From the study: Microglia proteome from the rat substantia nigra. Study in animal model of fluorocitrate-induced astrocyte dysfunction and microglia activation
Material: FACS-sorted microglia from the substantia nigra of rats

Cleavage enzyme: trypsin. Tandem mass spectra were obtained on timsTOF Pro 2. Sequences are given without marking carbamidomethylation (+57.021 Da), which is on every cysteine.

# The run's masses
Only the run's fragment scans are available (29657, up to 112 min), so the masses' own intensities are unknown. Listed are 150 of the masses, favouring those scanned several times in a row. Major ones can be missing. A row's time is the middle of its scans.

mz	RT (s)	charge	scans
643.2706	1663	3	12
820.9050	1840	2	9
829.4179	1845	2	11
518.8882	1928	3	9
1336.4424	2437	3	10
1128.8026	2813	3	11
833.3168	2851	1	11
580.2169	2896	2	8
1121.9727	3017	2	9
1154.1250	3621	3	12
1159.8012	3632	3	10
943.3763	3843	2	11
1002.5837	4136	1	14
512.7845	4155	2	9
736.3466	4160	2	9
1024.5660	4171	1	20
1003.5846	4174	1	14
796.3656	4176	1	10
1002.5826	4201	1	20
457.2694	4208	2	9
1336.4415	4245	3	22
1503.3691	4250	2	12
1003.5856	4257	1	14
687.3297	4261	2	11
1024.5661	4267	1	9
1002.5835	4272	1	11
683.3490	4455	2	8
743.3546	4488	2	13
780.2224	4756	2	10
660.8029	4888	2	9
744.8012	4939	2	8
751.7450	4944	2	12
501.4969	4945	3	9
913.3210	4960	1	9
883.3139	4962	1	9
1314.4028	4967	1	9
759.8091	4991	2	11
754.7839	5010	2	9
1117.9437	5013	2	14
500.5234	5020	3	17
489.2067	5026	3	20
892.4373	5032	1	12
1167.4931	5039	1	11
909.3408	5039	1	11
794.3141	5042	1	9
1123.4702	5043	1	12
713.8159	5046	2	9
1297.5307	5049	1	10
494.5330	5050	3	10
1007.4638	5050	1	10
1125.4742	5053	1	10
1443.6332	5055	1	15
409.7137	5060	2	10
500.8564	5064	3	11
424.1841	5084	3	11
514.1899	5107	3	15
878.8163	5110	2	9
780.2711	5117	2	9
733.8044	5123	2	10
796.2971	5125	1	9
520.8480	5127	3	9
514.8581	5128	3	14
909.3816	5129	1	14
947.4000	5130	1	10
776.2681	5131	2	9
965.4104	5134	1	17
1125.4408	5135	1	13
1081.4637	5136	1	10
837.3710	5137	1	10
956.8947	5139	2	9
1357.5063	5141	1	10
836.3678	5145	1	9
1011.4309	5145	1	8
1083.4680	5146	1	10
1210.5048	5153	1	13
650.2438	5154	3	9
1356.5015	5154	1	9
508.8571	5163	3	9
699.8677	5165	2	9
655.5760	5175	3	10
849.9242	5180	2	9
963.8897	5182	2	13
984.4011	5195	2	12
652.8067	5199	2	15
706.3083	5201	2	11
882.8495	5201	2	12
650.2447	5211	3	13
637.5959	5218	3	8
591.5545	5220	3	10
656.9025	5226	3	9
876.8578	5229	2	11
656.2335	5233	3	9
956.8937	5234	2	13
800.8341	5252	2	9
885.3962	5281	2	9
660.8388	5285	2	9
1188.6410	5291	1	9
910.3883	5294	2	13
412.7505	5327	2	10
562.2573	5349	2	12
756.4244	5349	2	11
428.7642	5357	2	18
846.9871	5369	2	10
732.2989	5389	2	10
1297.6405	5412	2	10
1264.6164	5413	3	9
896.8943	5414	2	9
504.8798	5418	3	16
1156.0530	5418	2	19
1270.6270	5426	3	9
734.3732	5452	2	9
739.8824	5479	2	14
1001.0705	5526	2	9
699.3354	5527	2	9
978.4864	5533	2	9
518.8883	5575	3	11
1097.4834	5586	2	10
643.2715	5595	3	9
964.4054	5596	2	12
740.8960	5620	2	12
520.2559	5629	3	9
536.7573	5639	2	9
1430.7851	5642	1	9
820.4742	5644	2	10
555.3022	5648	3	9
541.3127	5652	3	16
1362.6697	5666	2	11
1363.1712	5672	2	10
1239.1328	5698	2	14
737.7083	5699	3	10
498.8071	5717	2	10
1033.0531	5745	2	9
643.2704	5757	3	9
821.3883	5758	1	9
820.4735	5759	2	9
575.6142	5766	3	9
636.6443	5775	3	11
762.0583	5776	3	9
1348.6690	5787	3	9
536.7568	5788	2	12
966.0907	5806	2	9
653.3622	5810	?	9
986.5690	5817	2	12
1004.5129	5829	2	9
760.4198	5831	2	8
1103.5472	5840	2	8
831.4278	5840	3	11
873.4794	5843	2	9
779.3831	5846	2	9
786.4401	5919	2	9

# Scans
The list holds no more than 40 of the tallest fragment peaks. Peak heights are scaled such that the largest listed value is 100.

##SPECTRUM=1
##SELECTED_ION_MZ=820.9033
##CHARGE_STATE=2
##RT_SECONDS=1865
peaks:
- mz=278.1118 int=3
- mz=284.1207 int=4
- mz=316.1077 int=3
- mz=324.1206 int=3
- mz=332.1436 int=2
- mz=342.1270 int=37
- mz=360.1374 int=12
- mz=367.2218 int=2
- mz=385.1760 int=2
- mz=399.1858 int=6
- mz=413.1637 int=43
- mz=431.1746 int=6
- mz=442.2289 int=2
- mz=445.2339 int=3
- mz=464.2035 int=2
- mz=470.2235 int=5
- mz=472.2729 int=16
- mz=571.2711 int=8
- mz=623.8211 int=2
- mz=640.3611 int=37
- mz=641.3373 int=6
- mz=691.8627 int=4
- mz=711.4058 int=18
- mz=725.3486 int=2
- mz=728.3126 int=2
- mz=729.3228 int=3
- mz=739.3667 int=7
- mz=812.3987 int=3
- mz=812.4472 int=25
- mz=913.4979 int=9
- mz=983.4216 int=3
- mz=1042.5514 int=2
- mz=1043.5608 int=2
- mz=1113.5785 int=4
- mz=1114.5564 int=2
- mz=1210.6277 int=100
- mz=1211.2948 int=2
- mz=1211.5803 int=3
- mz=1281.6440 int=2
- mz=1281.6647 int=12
Matched peaks: 472.2729 y4, 640.3611 y6, 711.4058 y7, 812.4472 y8, 913.4979 y9, 1042.5514 y10, 1113.5785 y11, 1210.6277 y12, 1281.6647 y13, 641.3373 y13 2+, 691.8627 y14 2+, 360.1374 b3, 431.1746 b4, 728.3126 b7, 342.1270 b3-H2O, 413.1637 b4-H2O, 983.4216 b10-H2O, 332.1436 a3, 812.3987 p-NH3 2+, 399.1858 int(ETAP), 571.2711 int(PAETTA), 1043.5608 y10 13C
Plausible peptides:
- [Acetyl]-SETAPAETTAPAPVEK | 0.99
Protein: Histone H1.5 (H1-5, D3ZBN0)

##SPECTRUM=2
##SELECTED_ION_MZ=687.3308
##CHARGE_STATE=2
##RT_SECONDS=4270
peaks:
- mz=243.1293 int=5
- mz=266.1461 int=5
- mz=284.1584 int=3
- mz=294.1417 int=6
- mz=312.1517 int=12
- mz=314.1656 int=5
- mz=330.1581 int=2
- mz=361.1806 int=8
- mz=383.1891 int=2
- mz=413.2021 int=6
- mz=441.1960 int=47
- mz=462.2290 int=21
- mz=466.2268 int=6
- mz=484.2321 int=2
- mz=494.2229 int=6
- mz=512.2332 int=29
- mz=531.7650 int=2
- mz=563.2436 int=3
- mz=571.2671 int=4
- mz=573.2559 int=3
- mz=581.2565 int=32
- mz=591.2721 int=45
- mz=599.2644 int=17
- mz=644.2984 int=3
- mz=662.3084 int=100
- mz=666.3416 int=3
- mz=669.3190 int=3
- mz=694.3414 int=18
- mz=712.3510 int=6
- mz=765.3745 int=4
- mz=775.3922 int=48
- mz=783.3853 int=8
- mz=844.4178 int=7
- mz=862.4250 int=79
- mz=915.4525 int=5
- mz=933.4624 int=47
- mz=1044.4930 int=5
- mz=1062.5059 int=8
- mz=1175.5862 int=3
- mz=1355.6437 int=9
Matched peaks: 361.1806 y3, 462.2290 y4, 591.2721 y5, 662.3084 y6, 775.3922 y7, 862.4250 y8, 933.4624 y9, 1062.5059 y10, 1175.5862 y11, 312.1517 b3, 441.1960 b4, 512.2332 b5, 599.2644 b6, 712.3510 b7, 783.3853 b8, 573.2559 y5-H2O, 644.2984 y6-H2O, 844.4178 y8-H2O, 915.4525 y9-H2O, 1044.4930 y10-H2O, 294.1417 b3-H2O, 494.2229 b5-H2O, 581.2565 b6-H2O, 694.3414 b7-H2O, 765.3745 b8-H2O, 284.1584 a3, 413.2021 a4, 571.2671 a6
Plausible peptides:
- [Gln->pyro-Glu]-QSLEASLAETEGR | 0.99
Protein: Keratin, type I cytoskeletal 10 (KRT10, P13645, Homo sapiens) (or a close relative), a common contaminant

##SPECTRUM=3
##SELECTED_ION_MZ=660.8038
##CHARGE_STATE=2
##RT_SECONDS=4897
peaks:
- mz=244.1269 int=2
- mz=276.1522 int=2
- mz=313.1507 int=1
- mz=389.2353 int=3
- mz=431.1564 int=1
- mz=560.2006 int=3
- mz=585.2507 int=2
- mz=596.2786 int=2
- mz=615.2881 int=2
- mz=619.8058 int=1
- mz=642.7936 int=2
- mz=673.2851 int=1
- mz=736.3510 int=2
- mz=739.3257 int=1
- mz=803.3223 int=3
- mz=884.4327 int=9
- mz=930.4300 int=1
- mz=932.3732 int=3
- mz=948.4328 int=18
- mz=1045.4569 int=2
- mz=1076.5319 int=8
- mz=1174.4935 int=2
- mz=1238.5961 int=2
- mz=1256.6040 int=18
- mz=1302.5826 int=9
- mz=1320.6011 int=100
Matched peaks: 276.1522 y2, 389.2353 y3, 736.3510 y6, 948.4328 y8, 1076.5319 y9, 596.2786 y10 2+, 585.2507 b5, 803.3223 b7, 932.3732 b8, 1045.4569 b9, 1174.4935 b10, 884.4327 y8-CH4SO, 930.4300 y8-H2O, 739.3257 b7-CH4SO, 1320.6011 p, 431.1564 int(PDM[Oxidation]A), 560.2006 int(PDM[Oxidation]AE), 673.2851 int(PDM[Oxidation]AEI)
Plausible peptides:
- [Acetyl]-SDKPDM[Oxidation]AEIEK | 0.99
Protein: Thymosin beta-4 (Tmsb4x, P62329)

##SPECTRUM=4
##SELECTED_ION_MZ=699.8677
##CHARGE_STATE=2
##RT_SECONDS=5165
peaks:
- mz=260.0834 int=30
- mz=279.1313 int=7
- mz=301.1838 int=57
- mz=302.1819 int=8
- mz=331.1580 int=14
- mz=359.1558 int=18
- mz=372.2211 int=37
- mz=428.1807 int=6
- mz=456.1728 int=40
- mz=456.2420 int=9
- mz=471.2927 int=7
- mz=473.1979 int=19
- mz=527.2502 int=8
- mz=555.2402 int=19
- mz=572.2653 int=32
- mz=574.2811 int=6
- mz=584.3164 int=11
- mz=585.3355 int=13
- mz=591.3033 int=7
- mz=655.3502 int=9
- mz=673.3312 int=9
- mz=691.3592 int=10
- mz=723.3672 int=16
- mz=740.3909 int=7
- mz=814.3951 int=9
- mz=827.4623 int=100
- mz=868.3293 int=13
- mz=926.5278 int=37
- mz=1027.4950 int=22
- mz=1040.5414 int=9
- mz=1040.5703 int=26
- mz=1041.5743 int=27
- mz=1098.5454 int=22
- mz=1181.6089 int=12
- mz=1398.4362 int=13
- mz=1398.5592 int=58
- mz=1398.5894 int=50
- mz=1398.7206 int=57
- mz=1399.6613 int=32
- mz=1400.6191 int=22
Matched peaks: 301.1838 y3, 372.2211 y4, 471.2927 y5, 585.3355 y6, 827.4623 y8, 926.5278 y9, 1040.5703 y10, 260.0834 b3, 359.1558 b4, 473.1979 b5, 572.2653 b6, 814.3951 b8, 1027.4950 b10, 1098.5454 b11, 456.1728 b5-NH3, 555.2402 b6-NH3, 331.1580 a4, 691.3592 p-NH3 2+, 1398.7206 p, 456.2420 int(NVEI), 1041.5743 y10 13C
Plausible peptides:
- SGDVNVEINVAPGK | 0.99
Protein: Keratin, type I cytoskeletal 9 (KRT9, P35527, Homo sapiens) (or a close relative), a common contaminant

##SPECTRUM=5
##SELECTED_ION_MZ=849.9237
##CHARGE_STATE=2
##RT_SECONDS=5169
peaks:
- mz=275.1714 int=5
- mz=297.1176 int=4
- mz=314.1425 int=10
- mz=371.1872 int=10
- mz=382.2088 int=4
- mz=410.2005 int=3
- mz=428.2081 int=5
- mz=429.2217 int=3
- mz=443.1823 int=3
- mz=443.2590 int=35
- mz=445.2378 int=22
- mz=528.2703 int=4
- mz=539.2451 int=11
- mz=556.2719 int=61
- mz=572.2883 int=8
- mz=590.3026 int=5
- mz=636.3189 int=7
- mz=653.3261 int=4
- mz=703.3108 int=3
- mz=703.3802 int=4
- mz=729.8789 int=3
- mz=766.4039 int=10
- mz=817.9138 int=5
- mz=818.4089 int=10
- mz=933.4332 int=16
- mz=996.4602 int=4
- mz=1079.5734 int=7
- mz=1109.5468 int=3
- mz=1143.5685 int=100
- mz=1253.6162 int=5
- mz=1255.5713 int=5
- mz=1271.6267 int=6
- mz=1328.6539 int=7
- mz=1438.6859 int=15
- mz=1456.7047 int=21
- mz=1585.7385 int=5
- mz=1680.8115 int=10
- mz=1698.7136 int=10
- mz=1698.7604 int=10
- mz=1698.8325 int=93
Matched peaks: 275.1714 y2, 443.2590 y4, 590.3026 y5, 703.3802 y6, 818.4089 y7, 933.4332 y8, 1143.5685 y10, 572.2883 y10 2+, 1271.6267 y11, 636.3189 y11 2+, 1328.6539 y12, 1456.7047 y13, 1585.7385 y14, 371.1872 b3, 428.2081 b4, 556.2719 b5, 653.3261 b6, 766.4039 b7, 996.4602 b9, 1109.5468 b10, 1079.5734 y10-CH4SO, 1253.6162 y11-H2O, 1438.6859 y13-H2O, 410.2005 b4-H2O, 539.2451 b5-NH3, 1698.8325 p, 314.1425 int(QGQ)
Plausible peptides:
- LEQGQPIDDLM[Oxidation]PAQK | 0.99
Protein: Creatine kinase B-type (Ckb, P07335)

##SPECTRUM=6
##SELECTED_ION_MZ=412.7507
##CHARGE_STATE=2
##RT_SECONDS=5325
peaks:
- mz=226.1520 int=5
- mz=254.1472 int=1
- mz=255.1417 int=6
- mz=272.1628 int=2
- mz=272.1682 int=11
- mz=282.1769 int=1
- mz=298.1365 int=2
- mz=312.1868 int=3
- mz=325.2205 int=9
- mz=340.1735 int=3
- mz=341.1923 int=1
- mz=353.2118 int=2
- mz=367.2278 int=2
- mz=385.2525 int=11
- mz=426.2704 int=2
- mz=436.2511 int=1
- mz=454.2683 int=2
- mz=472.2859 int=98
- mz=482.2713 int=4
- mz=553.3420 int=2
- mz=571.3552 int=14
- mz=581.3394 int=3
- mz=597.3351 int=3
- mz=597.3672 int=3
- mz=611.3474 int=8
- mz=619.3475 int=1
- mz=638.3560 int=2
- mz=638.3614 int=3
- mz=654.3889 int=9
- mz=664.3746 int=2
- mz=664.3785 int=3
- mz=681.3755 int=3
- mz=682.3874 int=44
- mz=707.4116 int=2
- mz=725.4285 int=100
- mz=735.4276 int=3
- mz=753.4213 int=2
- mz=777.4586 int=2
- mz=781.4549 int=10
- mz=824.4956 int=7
Matched peaks: 272.1682 y2, 385.2525 y3, 472.2859 y4, 571.3552 y5, 654.3889 y6, 725.4285 y7, 254.1472 b3, 353.2118 b4, 553.3420 b6, 255.1417 y2-NH3, 454.2683 y4-H2O, 707.4116 y7-H2O, 226.1520 a3, 325.2205 a4, 824.4956 p
Plausible peptides:
- VAT[Dehydrated]VSLPR | 0.90
Protein: Trypsin (P00761, Sus scrofa), a common contaminant

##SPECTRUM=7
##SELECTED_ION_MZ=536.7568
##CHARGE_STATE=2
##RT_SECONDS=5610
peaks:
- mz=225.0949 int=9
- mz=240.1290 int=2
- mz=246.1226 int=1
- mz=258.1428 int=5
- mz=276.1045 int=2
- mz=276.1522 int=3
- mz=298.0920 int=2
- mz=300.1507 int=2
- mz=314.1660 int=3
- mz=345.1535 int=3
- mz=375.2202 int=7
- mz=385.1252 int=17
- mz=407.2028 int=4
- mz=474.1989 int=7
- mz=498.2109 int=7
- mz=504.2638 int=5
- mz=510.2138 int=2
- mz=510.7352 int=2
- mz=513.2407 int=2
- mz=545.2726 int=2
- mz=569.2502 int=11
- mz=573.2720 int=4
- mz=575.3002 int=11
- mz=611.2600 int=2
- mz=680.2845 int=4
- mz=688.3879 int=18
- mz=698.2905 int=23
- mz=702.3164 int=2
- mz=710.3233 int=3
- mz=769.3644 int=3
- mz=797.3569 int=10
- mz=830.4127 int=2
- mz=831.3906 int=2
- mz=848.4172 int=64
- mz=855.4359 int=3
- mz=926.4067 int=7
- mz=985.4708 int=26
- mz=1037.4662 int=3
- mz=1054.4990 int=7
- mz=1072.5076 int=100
Matched peaks: 276.1522 y2, 375.2202 y3, 504.2638 y4, 575.3002 y5, 688.3879 y6, 848.4172 y7, 985.4708 y8, 225.0949 b2, 385.1252 b3, 498.2109 b4, 569.2502 b5, 698.2905 b6, 797.3569 b7, 926.4067 b8, 258.1428 y2-H2O, 830.4127 y7-H2O, 831.3906 y7-NH3, 680.2845 b6-H2O, 769.3644 a7, 1072.5076 p, 474.1989 int(CIAE)
Plausible peptides:
- SHCIAEVEK | 0.99
Protein: Albumin (ALB, P02769, Bos taurus), a common contaminant

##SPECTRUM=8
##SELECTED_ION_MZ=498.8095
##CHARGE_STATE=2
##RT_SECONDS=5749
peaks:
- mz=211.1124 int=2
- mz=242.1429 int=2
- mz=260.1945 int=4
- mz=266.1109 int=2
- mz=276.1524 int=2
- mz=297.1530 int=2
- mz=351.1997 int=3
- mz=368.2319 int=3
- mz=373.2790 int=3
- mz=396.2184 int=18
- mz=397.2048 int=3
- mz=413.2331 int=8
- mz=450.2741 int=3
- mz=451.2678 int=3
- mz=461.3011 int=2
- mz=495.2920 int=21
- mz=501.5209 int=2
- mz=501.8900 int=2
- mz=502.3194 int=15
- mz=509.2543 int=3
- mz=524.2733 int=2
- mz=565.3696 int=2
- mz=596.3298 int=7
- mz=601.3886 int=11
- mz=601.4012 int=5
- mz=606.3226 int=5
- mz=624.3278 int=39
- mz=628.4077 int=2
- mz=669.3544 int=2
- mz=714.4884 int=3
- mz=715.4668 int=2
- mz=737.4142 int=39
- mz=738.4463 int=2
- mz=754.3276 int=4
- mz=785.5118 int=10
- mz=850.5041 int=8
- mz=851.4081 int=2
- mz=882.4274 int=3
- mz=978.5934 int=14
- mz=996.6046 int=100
Matched peaks: 260.1945 y2, 373.2790 y3, 502.3194 y4, 495.2920 b5, 624.3278 b6, 737.4142 b7, 850.5041 b8, 606.3226 b6-H2O, 996.6046 p, 396.2184 int(NALP)
Plausible peptides:
- VNALPEILK | 0.70
Protein: Sacsin (Sacs, D4A1D3), if the peptide is right

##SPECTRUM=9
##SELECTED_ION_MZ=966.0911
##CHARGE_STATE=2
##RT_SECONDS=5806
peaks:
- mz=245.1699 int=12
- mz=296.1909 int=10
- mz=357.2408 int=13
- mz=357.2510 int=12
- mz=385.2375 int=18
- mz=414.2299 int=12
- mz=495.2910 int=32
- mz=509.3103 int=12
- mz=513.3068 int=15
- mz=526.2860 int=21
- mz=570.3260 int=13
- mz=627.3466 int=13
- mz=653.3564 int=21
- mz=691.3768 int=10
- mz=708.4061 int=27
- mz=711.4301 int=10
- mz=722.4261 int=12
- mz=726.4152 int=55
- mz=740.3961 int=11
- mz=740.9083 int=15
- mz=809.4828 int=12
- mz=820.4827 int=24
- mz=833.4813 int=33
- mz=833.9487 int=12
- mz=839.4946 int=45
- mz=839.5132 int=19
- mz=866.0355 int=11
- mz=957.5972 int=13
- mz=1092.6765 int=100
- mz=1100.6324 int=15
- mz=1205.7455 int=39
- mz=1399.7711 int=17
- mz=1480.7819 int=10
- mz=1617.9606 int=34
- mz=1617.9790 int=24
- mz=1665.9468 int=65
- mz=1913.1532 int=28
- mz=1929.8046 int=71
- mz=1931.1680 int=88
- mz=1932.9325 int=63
Matched peaks: 357.2510 y3, 1092.6765 y10, 1205.7455 y11, 1617.9606 y16, 809.4828 y16 2+, 866.0355 y17 2+, 385.2375 b4, 513.3068 b5, 570.3260 b6, 627.3466 b7, 726.4152 b8, 839.4946 b9, 495.2910 b5-H2O, 708.4061 b8-H2O, 1931.1680 p
Plausible peptides:
- VTIAQGGVLPNIQAVLLPK | 0.99
Protein: Histone H2A type 1-C (P0C169) (or a close relative)

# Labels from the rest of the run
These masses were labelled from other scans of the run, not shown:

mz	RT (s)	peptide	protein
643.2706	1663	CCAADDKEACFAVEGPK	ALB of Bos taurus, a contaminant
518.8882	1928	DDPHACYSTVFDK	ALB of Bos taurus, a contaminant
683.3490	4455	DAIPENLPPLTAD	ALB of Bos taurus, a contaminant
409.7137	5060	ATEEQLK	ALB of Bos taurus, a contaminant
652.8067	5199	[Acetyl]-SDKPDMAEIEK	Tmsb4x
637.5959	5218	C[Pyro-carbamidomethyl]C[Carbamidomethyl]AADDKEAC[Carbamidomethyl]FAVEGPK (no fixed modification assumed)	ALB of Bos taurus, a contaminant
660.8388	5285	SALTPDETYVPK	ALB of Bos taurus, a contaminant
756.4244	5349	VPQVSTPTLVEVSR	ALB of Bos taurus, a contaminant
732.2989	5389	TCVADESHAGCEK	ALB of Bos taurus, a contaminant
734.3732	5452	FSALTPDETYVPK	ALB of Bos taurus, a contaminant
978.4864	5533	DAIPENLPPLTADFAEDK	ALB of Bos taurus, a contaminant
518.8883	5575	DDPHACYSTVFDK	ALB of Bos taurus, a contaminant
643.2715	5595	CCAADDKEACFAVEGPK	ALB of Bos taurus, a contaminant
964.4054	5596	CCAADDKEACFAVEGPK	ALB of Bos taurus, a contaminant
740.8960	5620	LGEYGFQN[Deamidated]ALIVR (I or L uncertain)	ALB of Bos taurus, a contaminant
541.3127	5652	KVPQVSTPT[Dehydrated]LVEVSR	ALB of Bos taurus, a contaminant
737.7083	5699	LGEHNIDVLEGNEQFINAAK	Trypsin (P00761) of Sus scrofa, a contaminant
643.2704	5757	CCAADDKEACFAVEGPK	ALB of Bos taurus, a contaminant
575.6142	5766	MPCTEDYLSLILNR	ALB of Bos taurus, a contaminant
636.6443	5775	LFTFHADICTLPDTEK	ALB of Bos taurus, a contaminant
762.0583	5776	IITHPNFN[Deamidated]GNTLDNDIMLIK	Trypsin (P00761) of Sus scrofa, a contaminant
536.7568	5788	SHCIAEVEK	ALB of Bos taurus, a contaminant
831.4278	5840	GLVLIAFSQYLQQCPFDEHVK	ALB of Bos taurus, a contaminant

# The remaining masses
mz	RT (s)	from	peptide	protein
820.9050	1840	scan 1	[Acetyl]-SETAPAETTAPAPVEK	H1-5
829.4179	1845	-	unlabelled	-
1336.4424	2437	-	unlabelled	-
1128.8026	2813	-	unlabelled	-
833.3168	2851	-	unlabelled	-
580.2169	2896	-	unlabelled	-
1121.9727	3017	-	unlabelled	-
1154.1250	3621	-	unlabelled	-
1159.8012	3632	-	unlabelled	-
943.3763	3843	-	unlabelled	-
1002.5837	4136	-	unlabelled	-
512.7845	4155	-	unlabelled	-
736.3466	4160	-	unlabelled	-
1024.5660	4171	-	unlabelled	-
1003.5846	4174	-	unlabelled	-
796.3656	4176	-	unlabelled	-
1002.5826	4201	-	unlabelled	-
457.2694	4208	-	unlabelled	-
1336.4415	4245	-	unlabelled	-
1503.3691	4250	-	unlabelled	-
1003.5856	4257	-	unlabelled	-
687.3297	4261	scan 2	[Gln->pyro-Glu]-QSLEASLAETEGR	KRT10 of Homo sapiens (or a close relative), a contaminant
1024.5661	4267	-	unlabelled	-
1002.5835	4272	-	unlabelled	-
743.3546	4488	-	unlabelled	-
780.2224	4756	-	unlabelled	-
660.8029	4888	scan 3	[Acetyl]-SDKPDM[Oxidation]AEIEK	Tmsb4x
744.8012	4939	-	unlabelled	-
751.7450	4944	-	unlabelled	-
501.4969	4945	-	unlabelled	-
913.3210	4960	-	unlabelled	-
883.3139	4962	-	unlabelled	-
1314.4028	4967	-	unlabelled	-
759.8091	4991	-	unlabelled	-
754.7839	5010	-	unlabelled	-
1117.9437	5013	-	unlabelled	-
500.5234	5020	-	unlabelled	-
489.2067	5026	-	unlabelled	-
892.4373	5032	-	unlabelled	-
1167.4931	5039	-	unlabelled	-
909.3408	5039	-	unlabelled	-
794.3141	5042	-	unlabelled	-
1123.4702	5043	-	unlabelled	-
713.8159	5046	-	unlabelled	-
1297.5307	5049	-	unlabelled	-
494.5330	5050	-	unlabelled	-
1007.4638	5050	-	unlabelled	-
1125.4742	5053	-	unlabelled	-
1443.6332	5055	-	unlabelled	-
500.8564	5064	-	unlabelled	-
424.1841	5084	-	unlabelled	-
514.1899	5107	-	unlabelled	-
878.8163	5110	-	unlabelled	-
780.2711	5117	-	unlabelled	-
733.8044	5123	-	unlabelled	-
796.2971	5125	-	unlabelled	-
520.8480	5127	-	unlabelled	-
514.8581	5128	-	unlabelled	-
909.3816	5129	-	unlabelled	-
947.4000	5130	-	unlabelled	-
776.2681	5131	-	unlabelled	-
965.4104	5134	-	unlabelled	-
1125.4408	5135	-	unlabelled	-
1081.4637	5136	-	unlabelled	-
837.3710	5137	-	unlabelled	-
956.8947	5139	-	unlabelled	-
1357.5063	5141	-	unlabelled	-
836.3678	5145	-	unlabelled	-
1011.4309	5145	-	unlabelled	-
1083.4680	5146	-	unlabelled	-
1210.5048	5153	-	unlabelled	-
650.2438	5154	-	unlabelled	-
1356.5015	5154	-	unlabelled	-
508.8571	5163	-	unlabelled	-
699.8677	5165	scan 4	SGDVNVEINVAPGK	KRT9 of Homo sapiens (or a close relative), a contaminant
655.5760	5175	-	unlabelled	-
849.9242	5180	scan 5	LEQGQPIDDLM[Oxidation]PAQK	Ckb
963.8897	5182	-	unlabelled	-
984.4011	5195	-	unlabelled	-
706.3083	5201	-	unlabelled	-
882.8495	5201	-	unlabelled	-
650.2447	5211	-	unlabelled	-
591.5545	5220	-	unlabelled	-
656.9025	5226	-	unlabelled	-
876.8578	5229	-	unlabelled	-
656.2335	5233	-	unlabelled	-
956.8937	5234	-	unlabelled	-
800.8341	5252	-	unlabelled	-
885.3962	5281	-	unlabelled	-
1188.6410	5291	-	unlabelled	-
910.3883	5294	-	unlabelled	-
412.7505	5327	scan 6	VAT[Dehydrated]VSLPR	Trypsin (P00761) of Sus scrofa, a contaminant
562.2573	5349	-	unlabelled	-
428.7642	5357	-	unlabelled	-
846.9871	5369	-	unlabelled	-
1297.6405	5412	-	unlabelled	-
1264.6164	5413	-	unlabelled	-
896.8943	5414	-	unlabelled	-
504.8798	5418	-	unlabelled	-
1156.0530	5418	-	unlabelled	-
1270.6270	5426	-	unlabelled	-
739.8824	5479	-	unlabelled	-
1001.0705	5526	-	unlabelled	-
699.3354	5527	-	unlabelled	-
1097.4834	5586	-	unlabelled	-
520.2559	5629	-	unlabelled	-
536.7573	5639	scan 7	SHCIAEVEK	ALB of Bos taurus, a contaminant
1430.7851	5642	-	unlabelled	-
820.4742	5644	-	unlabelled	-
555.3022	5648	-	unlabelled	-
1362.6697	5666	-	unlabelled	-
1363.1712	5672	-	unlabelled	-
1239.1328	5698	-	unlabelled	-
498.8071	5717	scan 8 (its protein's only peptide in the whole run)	VNALPEILK (uncertain)	Sacs, if the peptide is right (rests on one peptide)
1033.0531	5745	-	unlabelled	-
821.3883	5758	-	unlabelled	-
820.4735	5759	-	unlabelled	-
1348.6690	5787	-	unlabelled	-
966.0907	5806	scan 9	VTIAQGGVLPNIQAVLLPK	Histone H2A type 1-C (P0C169) (or a close relative)
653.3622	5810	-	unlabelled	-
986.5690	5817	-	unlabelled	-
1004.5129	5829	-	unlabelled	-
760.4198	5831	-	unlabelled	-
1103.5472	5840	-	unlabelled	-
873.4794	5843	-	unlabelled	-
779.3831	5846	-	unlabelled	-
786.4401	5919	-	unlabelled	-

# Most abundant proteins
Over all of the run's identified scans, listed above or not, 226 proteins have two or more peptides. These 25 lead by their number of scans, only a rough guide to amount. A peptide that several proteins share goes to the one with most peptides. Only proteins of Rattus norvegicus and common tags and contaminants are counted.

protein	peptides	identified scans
Albumin (ALB, P02769, Bos taurus), a common contaminant	168	1969
Keratin, type II cytoskeletal 1 (KRT1, P04264, Homo sapiens), a common contaminant	43	230
Keratin, type I cytoskeletal 10 (KRT10, P13645, Homo sapiens), a common contaminant	39	195
Trypsin (P00761, Sus scrofa), a common contaminant	30	149
Keratin, type I cytoskeletal 9 (KRT9, P35527, Homo sapiens), a common contaminant	31	133
Keratin, type II cytoskeletal 2 epidermal (KRT2, P35908, Homo sapiens), a common contaminant	34	124
Actin, cytoplasmic 1 (Actb, P60711)	19	84
Histone H1.4 (H1-4, P15865)	8	72
Histone H2A type 1-C (P0C169) (or a close relative)	8	44
Tubulin beta-5 chain (Tubb5, P69897)	19	39
Keratin, type I cytoskeletal 14 (KRT14, P02533, Homo sapiens), a common contaminant	15	39
Hemoglobin subunit beta-1 (Hbb, P02091)	14	39
Annexin A3 (Anxa3, P14669)	14	38
Histone H4 (H4c2, P62804)	6	36
Thymosin beta-4 (Tmsb4x, P62329)	3	36
Tubulin alpha-1A chain (Tuba1a, P68370) (or a close relative)	15	35
Glyceraldehyde-3-phosphate dehydrogenase (Gapdh, P04797)	8	32
Histone H2B type 1 (Q00715)	7	30
Creatine kinase B-type (Ckb, P07335)	10	28
Sodium/potassium-transporting ATPase subunit alpha-3 (Atp1a3, P06687)	12	27
Peptidyl-prolyl cis-trans isomerase A (Ppia, P10111)	7	25
Prosaposin (Psap, P10960)	9	24
Heat shock protein HSP 90-alpha (Hsp90aa1, P82995)	11	23
Transthyretin (TTR, O46375, Bos taurus), a common contaminant	8	23
Heat shock cognate 71 kDa protein (Hspa8, P63018)	14	22